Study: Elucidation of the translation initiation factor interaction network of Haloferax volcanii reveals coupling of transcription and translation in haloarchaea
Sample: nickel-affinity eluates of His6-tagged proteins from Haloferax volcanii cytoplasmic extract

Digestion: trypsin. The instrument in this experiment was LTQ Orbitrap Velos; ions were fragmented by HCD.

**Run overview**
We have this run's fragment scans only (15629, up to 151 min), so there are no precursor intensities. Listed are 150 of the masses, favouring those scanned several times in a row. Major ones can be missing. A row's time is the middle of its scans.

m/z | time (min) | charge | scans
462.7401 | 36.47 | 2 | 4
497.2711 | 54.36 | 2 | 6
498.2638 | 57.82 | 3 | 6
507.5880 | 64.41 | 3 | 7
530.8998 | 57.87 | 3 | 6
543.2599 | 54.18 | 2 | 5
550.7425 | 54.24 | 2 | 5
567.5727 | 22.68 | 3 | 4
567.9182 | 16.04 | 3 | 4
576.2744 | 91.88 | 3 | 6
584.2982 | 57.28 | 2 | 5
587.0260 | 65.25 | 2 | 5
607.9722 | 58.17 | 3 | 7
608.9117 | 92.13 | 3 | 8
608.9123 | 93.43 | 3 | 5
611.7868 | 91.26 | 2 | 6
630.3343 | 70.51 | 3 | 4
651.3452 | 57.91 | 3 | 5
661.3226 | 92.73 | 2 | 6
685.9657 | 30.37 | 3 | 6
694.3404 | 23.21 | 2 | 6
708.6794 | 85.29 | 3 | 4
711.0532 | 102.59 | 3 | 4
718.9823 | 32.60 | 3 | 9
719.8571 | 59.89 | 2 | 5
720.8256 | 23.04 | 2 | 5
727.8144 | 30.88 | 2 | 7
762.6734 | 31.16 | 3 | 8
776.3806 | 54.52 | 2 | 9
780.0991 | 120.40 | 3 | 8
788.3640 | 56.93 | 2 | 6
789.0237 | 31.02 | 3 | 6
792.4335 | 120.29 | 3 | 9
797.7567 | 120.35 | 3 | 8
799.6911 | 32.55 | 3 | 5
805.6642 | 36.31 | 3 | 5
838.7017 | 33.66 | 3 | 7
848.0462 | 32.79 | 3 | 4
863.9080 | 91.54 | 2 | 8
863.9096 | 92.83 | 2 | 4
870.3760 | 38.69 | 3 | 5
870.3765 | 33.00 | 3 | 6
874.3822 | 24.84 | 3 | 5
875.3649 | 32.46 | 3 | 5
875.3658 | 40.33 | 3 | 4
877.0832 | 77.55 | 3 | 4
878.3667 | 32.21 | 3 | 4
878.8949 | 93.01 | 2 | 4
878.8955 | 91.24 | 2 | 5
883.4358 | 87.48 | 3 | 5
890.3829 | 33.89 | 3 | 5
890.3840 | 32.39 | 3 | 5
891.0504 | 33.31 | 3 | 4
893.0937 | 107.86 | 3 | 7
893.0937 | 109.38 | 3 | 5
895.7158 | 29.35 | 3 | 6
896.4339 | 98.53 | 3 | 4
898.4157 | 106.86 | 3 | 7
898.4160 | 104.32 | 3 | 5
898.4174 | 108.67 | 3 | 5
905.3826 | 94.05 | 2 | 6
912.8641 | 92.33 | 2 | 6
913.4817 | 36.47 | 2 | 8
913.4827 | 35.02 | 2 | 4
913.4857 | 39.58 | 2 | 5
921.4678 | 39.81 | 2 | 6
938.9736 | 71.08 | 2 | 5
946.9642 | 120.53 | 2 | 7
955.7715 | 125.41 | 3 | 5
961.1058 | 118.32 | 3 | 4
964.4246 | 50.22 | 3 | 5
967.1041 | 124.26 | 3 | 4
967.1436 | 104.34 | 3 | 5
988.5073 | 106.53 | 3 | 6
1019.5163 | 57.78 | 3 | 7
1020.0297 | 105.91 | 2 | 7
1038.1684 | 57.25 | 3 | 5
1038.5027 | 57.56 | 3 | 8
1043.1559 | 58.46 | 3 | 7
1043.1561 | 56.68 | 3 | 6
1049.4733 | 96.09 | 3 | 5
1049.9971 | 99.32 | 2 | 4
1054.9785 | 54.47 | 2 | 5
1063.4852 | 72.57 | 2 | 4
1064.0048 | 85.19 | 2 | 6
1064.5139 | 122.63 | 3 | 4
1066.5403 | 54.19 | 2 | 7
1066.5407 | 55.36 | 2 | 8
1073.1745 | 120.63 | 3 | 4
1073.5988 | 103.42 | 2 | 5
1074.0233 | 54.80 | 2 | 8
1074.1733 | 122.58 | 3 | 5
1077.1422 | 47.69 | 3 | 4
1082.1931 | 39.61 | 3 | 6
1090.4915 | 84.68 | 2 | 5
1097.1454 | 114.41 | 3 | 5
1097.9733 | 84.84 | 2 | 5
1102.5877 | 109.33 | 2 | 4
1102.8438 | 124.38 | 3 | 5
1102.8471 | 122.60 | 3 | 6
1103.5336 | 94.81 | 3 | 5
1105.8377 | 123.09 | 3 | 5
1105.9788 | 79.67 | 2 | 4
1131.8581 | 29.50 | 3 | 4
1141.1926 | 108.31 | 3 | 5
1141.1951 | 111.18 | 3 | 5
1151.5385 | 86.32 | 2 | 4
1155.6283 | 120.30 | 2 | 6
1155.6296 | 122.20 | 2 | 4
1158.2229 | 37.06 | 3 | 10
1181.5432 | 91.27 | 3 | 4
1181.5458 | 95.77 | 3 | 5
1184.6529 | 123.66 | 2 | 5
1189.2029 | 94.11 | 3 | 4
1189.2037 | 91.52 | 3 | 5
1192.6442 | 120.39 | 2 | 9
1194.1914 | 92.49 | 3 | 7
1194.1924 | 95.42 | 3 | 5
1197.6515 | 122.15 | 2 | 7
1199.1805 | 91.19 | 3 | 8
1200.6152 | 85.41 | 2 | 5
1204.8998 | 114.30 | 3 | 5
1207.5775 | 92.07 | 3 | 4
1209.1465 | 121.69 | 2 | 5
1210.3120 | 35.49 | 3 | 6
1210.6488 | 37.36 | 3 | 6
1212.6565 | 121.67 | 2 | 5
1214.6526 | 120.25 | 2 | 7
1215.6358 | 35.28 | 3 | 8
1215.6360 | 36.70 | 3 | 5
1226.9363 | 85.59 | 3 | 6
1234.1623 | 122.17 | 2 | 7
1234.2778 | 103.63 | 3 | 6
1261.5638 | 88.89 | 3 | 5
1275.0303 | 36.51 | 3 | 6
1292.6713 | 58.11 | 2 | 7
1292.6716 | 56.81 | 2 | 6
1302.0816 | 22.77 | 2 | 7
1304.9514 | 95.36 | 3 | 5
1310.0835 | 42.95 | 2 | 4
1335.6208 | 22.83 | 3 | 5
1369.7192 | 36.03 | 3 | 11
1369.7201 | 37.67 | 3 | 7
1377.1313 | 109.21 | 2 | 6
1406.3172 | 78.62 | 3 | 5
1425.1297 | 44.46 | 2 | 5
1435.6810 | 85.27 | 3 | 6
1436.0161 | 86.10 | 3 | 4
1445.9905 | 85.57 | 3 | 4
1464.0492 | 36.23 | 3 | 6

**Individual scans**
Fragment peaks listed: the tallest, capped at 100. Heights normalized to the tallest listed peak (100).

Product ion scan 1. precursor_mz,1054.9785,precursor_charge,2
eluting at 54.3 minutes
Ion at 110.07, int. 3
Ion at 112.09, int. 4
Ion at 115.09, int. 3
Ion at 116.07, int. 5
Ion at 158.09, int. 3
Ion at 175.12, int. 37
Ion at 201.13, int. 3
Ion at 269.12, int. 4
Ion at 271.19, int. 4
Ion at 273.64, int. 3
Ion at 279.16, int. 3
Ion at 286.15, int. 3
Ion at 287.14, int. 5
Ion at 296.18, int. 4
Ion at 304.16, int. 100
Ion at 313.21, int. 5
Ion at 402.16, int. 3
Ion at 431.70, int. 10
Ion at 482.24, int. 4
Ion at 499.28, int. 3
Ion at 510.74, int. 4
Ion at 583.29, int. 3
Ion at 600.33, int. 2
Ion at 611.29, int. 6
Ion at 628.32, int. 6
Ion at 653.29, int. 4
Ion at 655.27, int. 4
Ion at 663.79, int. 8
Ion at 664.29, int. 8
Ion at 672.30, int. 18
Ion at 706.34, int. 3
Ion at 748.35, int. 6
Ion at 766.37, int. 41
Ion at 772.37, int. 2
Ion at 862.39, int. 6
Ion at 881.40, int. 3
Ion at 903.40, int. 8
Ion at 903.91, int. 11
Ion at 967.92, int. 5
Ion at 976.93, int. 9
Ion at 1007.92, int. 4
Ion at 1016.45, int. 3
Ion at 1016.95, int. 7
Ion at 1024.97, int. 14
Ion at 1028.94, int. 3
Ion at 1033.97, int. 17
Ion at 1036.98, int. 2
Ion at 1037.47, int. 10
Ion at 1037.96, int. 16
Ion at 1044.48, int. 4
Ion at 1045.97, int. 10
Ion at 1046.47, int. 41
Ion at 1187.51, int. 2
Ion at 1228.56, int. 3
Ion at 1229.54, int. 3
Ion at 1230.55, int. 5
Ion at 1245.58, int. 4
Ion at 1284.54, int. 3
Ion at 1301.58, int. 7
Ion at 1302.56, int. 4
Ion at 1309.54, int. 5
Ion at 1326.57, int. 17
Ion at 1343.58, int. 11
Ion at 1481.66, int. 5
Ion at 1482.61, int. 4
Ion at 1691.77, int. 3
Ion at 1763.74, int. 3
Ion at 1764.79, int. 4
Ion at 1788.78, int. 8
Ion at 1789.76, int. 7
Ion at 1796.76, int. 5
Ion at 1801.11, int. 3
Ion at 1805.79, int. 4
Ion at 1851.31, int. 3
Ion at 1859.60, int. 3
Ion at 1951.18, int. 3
Top candidate: RRGEEHNWYDLSFDER, confident
Protein: Heme-binding protein (JK351_12795, A0A8T5CGM3)
Labelled peaks:
175.12 → y1
304.16 → y2
653.29 → y5
766.37 → y6
881.40 → y7
1044.48 → y8
1230.55 → y9
1481.66 → y11
1796.76 → y14
976.93 → y15++
313.21 → b2
499.28 → b4
628.32 → b5
1228.56 → b9
1343.58 → b10
672.30 → b10++
772.37 → b12++
1805.79 → b14
903.40 → b14++
967.92 → b15++
158.09 → y1-NH3
286.15 → y2-H2O
287.14 → y2-NH3
402.16 → y3-NH3
664.29 → y10-NH3++
296.18 → b2-NH3
482.24 → b4-NH3
611.29 → b5-NH3
748.35 → b6-NH3
862.39 → b7-NH3
1326.57 → b10-NH3
663.79 → b10-NH3++
1788.78 → b14-NH3
1045.97 → precursor-H2O++
1046.47 → precursor-NH3++
110.07 → immonium H
112.09 → immonium R-NH3
903.91 → b14++ iso1

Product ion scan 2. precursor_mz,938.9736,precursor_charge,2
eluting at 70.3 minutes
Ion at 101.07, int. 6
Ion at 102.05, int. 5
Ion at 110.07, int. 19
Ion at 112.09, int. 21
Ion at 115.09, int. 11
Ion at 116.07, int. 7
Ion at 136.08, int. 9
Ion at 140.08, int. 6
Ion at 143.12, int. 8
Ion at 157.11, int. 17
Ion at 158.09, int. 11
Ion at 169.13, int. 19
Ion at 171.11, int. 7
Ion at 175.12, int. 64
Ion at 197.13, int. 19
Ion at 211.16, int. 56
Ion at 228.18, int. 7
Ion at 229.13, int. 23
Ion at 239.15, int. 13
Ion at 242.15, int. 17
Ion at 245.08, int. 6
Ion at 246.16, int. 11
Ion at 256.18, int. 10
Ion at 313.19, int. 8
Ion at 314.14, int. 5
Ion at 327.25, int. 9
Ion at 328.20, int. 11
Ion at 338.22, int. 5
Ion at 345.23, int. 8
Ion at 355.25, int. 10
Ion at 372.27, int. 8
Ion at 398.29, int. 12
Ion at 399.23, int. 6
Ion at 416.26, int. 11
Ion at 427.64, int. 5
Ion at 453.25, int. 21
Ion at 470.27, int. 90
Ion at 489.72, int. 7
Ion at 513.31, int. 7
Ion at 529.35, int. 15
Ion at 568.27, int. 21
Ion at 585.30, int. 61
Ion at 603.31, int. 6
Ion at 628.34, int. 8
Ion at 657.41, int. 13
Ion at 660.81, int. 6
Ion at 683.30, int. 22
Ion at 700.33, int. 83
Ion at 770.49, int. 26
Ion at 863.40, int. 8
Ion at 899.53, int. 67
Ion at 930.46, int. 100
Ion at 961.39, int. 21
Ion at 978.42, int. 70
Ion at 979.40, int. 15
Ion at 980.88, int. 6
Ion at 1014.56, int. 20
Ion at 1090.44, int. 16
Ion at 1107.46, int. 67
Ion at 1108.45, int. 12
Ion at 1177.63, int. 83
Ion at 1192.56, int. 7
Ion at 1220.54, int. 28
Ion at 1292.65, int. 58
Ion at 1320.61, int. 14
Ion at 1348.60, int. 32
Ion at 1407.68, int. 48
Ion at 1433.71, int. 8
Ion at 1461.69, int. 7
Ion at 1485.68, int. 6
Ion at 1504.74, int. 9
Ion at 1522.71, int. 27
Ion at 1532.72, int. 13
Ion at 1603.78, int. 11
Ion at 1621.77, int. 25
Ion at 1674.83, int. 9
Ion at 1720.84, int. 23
Top candidate: RVVDDDYDEIQIAVAR, confident
Protein: Molybdenum cofactor biosynthesis protein (JK351_04385, A0A8T5CVB5)
Labelled peaks:
175.12 → y1
246.16 → y2
345.23 → y3
416.26 → y4
529.35 → y5
657.41 → y6
770.49 → y7
899.53 → y8
1014.56 → y9
1177.63 → y10
1292.65 → y11
1407.68 → y12
1522.71 → y13
1621.77 → y14
1720.84 → y15
256.18 → b2
355.25 → b3
470.27 → b4
585.30 → b5
700.33 → b6
863.40 → b7
978.42 → b8
489.72 → b8++
1107.46 → b9
1220.54 → b10
1348.60 → b11
1461.69 → b12
1532.72 → b13
157.11 → y1-H2O
158.09 → y1-NH3
229.13 → y2-NH3
328.20 → y3-NH3
399.23 → y4-NH3
1603.78 → y14-H2O
239.15 → b2-NH3
338.22 → b3-NH3
453.25 → b4-NH3
568.27 → b5-NH3
683.30 → b6-NH3
961.39 → b8-NH3
1090.44 → b9-NH3
228.18 → a2
327.25 → a3
1192.56 → a10
1320.61 → a11
930.46 → precursor-NH3++
143.12 → int AV-CO
171.11 → int AV
242.15 → int IQ
245.08 → int DE
313.19 → int QIA
101.07 → immonium Q
102.05 → immonium E
112.09 → immonium R-NH3
136.08 → immonium Y

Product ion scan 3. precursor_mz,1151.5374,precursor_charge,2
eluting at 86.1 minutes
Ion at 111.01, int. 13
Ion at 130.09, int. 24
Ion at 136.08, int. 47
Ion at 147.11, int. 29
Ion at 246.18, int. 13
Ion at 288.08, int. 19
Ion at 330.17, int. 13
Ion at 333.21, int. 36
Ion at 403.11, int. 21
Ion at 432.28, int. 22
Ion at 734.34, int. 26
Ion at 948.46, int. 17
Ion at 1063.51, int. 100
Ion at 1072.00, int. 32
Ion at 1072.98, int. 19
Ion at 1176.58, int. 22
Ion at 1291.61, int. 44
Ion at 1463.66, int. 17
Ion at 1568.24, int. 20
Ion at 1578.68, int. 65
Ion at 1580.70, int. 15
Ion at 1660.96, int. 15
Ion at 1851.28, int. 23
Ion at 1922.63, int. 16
Top candidate: REFETATLDIDGDDYEVSVK, confident
Protein: Putative nickel insertion protein (larC, A0A8T5C467)
Labelled peaks:
147.11 → y1
246.18 → y2
333.21 → y3
432.28 → y4
734.34 → b6
948.46 → b8
1063.51 → b9
1176.58 → b10
1291.61 → b11
1463.66 → b13
1578.68 → b14
130.09 → y1-NH3
288.08 → int DGD
136.08 → immonium Y

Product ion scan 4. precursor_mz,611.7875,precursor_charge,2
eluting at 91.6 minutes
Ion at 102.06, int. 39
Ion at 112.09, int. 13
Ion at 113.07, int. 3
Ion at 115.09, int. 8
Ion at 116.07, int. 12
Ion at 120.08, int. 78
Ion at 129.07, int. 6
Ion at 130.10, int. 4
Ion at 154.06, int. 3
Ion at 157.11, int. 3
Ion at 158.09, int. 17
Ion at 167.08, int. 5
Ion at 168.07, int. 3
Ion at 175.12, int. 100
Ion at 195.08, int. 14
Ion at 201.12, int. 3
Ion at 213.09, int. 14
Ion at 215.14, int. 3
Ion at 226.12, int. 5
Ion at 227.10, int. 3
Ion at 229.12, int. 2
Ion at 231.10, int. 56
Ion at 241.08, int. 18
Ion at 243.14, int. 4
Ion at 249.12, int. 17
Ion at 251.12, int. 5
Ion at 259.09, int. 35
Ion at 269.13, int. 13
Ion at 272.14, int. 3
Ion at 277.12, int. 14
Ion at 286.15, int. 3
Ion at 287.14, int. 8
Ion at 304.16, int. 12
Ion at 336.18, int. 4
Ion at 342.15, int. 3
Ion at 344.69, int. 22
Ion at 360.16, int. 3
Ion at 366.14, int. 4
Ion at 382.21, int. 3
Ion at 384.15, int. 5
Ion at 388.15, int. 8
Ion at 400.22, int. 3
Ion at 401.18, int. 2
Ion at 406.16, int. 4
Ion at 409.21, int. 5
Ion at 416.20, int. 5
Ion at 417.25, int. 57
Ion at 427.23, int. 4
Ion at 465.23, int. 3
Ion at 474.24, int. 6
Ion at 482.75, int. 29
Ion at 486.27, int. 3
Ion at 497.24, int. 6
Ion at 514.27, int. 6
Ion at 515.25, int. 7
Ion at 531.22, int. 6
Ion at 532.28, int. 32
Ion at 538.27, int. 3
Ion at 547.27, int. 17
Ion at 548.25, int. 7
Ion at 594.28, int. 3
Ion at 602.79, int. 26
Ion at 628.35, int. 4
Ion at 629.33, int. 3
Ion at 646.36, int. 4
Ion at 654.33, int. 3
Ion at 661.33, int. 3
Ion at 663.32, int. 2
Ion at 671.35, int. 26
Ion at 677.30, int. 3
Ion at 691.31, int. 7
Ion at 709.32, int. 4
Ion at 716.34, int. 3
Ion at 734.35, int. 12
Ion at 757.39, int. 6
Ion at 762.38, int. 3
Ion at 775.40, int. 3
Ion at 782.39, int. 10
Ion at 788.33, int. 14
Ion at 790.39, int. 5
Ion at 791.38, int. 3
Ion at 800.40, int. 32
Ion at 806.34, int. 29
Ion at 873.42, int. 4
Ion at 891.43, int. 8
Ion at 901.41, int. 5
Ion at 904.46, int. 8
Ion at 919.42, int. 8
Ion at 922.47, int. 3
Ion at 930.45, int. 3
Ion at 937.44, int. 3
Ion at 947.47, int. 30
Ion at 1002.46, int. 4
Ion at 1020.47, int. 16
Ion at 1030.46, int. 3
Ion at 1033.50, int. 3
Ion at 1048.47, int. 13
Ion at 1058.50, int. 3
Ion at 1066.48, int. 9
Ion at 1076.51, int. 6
Top candidate: EEFERDLER, confident
Protein: Translation initiation factor eIF-2B (FQA18_04565, A0A6C0UW22)
Labelled peaks:
175.12 → y1
304.16 → y2
417.25 → y3
532.28 → y4
344.69 → y5++
409.21 → y6++
482.75 → y7++
547.27 → y8++
259.09 → b2
406.16 → b3
691.31 → b5
806.34 → b6
919.42 → b7
1048.47 → b8
157.11 → y1-H2O
158.09 → y1-NH3
286.15 → y2-H2O
287.14 → y2-NH3
400.22 → y3-NH3
514.27 → y4-H2O
515.25 → y4-NH3
671.35 → y5-NH3
336.18 → y5-NH3++
800.40 → y6-NH3
947.47 → y7-NH3
474.24 → y7-NH3++
1076.51 → y8-NH3
538.27 → y8-H2O++
241.08 → b2-H2O
388.15 → b3-H2O
788.33 → b6-H2O
901.41 → b7-H2O
1030.46 → b8-H2O
102.06 → a1
231.10 → a2
663.32 → a5
891.43 → a7
1020.47 → a8
602.79 → precursor-H2O++
201.12 → int DL-CO
215.14 → int LE-CO
229.12 → int DL
243.14 → int LE
249.12 → int EF-CO
272.14 → int RD
277.12 → int EF
401.18 → int ERD
548.25 → int FERD
112.09 → immonium R-NH3
120.08 → immonium F

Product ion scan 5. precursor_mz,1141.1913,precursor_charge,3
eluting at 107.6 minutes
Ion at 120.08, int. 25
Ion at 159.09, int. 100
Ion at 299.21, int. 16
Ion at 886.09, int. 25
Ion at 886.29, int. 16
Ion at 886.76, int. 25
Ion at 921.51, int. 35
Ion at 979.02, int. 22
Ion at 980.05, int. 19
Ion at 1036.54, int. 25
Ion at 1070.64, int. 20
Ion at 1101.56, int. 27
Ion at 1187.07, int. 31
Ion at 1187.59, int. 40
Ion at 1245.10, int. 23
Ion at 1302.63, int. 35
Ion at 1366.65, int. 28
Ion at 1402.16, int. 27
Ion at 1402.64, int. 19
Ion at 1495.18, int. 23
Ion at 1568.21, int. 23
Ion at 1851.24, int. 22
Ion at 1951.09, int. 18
Top candidate: VFWADAEDDGDEDDSSAAGIERPLVVTESVAR, fairly confident
Protein: ATP-binding protein (JK351_12610, A0A8T5CEP5)
Labelled peaks:
1070.64 → y10
921.51 → y18++
979.02 → y19++
1036.54 → y20++
1187.07 → y23++
1366.65 → y26++
1402.16 → y27++
1495.18 → y29++
120.08 → immonium F
159.09 → immonium W

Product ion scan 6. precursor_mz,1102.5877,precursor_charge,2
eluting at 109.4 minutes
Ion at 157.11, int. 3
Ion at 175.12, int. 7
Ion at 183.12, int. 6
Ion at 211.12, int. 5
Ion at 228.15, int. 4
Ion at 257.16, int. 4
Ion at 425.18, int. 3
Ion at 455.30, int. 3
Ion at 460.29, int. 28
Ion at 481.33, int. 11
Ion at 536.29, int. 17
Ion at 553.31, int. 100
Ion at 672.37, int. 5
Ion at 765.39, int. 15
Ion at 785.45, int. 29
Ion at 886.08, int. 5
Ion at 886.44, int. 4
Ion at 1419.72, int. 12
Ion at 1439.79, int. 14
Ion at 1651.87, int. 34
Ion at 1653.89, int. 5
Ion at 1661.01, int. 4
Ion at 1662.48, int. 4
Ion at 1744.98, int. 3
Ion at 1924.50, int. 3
Top candidate: RAPLDPDGAAAVLGDLPDSVVR, fairly confident
Protein: GTP-binding protein (JK351_06720, A0A8T5CPA8)
Labelled peaks:
175.12 → y1
460.29 → y4
672.37 → y6
785.45 → y7
1439.79 → y15
1651.87 → y17
228.15 → b2
553.31 → b5
765.39 → b7
1419.72 → b15
257.16 → y2-NH3
211.12 → b2-NH3
536.29 → b5-NH3

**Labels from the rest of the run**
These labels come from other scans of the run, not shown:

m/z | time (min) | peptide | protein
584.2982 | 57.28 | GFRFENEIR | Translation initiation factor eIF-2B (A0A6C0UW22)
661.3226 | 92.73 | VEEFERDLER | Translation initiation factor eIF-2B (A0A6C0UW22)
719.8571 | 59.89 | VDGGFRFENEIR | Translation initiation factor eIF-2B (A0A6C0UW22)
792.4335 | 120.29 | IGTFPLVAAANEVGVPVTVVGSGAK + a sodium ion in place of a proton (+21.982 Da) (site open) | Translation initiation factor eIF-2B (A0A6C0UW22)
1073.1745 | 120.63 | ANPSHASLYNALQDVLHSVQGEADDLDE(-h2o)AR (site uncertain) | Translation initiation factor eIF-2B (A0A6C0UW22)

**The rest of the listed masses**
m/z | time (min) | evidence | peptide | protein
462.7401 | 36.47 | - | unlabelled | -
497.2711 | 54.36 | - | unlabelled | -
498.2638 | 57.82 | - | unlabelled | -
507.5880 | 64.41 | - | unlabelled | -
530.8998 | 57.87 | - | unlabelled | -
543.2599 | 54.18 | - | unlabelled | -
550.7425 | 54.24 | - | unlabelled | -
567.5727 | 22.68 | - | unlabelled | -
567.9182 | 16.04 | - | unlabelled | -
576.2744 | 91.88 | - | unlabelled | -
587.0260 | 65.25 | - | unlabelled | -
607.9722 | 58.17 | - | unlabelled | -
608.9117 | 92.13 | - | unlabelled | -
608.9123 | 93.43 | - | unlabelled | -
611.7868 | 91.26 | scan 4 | EEFERDLER | Translation initiation factor eIF-2B (A0A6C0UW22)
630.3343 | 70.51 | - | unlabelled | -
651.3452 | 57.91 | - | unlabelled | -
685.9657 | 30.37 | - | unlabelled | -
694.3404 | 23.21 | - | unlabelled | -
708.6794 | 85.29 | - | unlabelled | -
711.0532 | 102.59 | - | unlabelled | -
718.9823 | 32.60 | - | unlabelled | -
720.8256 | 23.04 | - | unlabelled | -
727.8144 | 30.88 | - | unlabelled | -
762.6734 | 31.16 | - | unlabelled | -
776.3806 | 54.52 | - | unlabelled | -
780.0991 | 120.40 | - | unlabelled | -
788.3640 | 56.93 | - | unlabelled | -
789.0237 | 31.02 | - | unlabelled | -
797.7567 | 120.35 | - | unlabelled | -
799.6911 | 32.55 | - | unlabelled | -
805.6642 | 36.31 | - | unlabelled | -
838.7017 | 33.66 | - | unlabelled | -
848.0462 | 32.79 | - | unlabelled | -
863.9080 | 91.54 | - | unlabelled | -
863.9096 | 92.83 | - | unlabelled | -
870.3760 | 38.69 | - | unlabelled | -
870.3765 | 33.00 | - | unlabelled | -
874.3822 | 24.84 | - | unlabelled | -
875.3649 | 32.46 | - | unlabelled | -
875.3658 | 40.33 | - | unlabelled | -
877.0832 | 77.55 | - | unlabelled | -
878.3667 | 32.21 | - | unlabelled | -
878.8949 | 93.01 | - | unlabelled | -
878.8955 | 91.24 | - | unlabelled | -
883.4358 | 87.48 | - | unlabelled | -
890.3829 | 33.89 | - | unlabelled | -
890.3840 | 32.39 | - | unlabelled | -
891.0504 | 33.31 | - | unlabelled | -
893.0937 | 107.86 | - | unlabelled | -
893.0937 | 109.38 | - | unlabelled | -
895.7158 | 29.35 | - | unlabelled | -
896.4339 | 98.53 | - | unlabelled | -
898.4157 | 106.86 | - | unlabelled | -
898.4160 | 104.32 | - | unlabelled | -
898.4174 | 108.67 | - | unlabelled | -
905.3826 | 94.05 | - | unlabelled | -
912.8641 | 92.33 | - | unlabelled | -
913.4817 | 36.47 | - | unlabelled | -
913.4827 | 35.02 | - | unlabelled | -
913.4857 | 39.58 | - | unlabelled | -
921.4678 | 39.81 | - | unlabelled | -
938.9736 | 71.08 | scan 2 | RVVDDDYDEIQIAVAR | Molybdenum cofactor biosynthesis protein (A0A8T5CVB5)
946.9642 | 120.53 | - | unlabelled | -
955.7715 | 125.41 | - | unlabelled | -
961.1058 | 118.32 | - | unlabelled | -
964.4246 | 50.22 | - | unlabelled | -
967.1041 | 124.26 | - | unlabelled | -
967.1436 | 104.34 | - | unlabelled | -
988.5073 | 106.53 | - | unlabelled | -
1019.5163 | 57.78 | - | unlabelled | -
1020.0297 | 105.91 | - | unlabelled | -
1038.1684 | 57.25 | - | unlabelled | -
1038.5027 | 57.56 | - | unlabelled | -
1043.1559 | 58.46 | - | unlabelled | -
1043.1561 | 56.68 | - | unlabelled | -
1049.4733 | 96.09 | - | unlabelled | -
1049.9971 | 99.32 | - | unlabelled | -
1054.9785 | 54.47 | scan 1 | RRGEEHNWYDLSFDER | Heme-binding protein (A0A8T5CGM3)
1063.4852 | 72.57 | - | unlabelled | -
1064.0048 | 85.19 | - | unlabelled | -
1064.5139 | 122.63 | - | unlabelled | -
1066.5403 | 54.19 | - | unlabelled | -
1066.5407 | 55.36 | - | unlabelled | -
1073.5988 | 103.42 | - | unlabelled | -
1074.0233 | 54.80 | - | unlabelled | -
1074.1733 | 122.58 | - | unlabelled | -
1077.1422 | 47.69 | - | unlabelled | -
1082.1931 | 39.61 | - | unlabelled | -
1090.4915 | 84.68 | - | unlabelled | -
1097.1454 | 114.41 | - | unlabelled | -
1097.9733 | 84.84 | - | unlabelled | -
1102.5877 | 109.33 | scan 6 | RAPLDPDGAAAVLGDLPDSVVR | GTP-binding protein (A0A8T5CPA8)
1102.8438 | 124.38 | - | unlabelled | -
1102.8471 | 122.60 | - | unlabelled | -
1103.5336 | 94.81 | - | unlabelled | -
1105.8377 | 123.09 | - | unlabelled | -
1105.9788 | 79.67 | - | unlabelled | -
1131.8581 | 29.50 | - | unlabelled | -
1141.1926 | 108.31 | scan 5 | VFWADAEDDGDEDDSSAAGIERPLVVTESVAR | ATP-binding protein (A0A8T5CEP5)
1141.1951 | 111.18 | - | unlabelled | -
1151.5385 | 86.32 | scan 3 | REFETATLDIDGDDYEVSVK | larC
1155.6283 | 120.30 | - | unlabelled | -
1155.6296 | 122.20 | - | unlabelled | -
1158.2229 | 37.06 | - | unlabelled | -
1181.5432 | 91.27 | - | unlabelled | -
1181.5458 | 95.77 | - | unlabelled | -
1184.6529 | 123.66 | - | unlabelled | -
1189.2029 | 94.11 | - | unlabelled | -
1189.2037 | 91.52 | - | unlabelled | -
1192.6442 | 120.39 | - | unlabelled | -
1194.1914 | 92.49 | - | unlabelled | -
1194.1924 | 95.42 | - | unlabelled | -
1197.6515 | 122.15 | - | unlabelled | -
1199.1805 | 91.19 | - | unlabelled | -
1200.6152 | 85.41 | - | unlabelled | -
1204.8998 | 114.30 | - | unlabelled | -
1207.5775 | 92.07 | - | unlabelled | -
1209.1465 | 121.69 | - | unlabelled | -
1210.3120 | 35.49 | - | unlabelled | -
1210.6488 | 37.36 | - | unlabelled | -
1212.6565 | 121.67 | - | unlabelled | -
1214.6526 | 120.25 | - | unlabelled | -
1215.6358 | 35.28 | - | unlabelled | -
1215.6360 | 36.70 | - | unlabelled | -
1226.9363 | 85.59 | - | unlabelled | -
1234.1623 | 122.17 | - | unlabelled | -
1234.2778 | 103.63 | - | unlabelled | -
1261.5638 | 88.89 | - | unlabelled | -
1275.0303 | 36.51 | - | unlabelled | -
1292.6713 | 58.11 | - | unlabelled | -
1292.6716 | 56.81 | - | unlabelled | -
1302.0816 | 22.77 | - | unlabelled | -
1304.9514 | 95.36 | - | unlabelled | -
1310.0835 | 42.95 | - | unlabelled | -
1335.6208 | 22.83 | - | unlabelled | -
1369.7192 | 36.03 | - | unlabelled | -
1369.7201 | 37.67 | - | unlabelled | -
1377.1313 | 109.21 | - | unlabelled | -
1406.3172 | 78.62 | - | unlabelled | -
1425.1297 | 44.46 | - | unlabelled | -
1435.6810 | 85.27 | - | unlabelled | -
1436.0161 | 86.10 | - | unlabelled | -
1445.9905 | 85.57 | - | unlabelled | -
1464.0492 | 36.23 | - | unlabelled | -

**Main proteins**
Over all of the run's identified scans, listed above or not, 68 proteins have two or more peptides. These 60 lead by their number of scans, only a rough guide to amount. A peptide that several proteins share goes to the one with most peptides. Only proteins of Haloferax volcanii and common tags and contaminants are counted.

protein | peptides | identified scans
Translation initiation factor eIF-2B (FQA18_04565, A0A6C0UW22) | 135 | 849
Heme-binding protein (JK351_12795, A0A8T5CGM3) | 26 | 68
ATP-binding protein (JK351_12610, A0A8T5CEP5) | 28 | 65
Cytochrome c (CYCS, P00004, Equus caballus), a common contaminant | 18 | 61
Elongation factor 1-alpha (tuf, A0A6C0USX6) | 20 | 35
DUF3209 family protein (GOC85_11635, A0A8T5C829) | 11 | 26
Deoxyhypusine synthase (JK351_15705, A0A8T5CR17) | 11 | 22
Rrf2 family transcriptional regulator (JK351_09405, A0A8T5CXZ1) | 11 | 22
NAD(P)H-dependent oxidoreductase subunit E (JK351_03005, A0A8T5CJ66) | 12 | 21
Molybdenum cofactor biosynthesis protein (JK351_04385, A0A8T5CVB5) | 10 | 20
Putative nickel insertion protein (larC, A0A8T5C467) | 9 | 20
Methylmalonyl Co-A mutase-associated GTPase MeaB (meaB, A0A558G8S4) | 14 | 19
GTP-binding protein (JK351_06720, A0A8T5CPA8) | 10 | 19
Thermosome subunit 3 (cct3, Q9HHA2) | 11 | 18
Transcriptional regulator (FQA18_17945, A0A558FYM5) | 11 | 18
Ornithine cyclodeaminase (JK351_03835, A0A8T5BWY1) | 9 | 16
HTR-like protein (FQA18_08190, A0A558GBG9) | 7 | 15
DNA gyrase subunit B (gyrB, D4GZ01) | 13 | 14
NAD(P)/FAD-dependent oxidoreductase (JK351_17155, A0A8T5C4U4) | 8 | 14
Thermosome subunit 1 (cct1, O30561) | 9 | 12
Tyrosine-type recombinase/integrase (FQA18_11365, A0A558G9V3) | 8 | 12
Uncharacterized protein (JK351_10500, A0A8T5C0N4) | 2 | 12
Arginase (rocF, D4GZ04) | 9 | 11
Thermosome subunit 2 (cct2, O30560) | 8 | 11
Zinc-dependent alcohol dehydrogenase family protein (JK351_03085, A0A8T5CX06) | 7 | 11
Helix-turn-helix domain-containing protein (JK351_18535, A0A8T5C8S0) | 6 | 11
NAD-dependent epimerase/dehydratase family protein (JK351_11940, A0A8T5C4A5) | 7 | 10
CBS domain-containing protein (FQA18_03875, A0A558GDP7) | 5 | 10
HTH domain protein (HVO_C0081, D4H0G1) | 5 | 10
Aldo/keto reductase (JK351_04475, A0A8T5CLV1) | 5 | 9
Large ribosomal subunit protein uL1 (rpl1, P41199) | 6 | 8
Amidohydrolase (JK351_01440, A0A8T5BVU9) | 6 | 8
DNA starvation/stationary phase protection protein (FQA18_13125, A0A6C0UPM3) | 5 | 8
DNA-directed RNA polymerase subunit Rpo1N (rpo1N, A0A558GC89) | 7 | 7
Anthranilate phosphoribosyltransferase (JK351_08275, A0A8T5CB29) | 5 | 7
Plant-type L-asparaginase (JK351_04110, A0A8T5BZ86) | 4 | 7
Proteasome subunit beta (psmB, D4GYZ1) | 5 | 6
Trypsin (P00761, Sus scrofa), a common contaminant | 5 | 6
Large ribosomal subunit protein uL15 (rpl15, A0A6C0UYD0) | 5 | 6
Putative nickel-responsive regulator (JK351_13300, A0A8T5CPX6) | 4 | 6
Putative nickel-responsive regulator (nikR, A0A558G1C1) | 3 | 6
DNA-directed RNA polymerase subunit beta (rpoB, C5NSD2) | 4 | 5
Cytochrome c (CYCS, P62894, Bos taurus), a common contaminant | 3 | 5
NifU family protein (FQA18_19100, A0A558FRJ8) | 2 | 5
Tubulin-like protein CetZ1 (cetZ1, D4GVD7) | 2 | 4
DNA repair and recombination protein RadA (radA, Q48328) | 2 | 4
Class I SAM-dependent methyltransferase (JK351_06460, A0A8T5C9S0) | 2 | 4
ABC transporter substrate-binding protein (JK351_06255, A0A8T5C1Z5) | 3 | 3
Cobyrinate a,c-diamide synthase (cbiA, A0A384L560) | 3 | 3
tRNA (pseudouridine(54)-N(1))-methyltransferase (trmY, D4GTL8) | 2 | 3
Serine hydroxymethyltransferase (glyA1, D4GXG2) | 2 | 3
Superoxide dismutase [Mn] 1 (sod1, Q03300) (or a close relative) | 2 | 2
A-type ATP synthase subunit E (atpE, Q48329) | 2 | 2
Hemoglobin subunit alpha (HBA, P01966, Bos taurus), a common contaminant | 2 | 2
Keratin, type II cytoskeletal 2 epidermal (KRT2, P35908, Homo sapiens), a common contaminant | 2 | 2
Phosphoenolpyruvate synthase (ppsA, A0A558G8R4) | 2 | 2
A-type ATP synthase subunit I (FQA18_05205, A0A6C0UN68) | 2 | 2
Aconitate hydratase (JK351_12375, A0A8T5CD12) | 2 | 2
2-oxoglutarate synthase subunit KorA (FQA18_12820, A0A558G938) | 2 | 2
Multicopper oxidase domain-containing protein (FQA18_08570, A0A558GBA0) | 2 | 2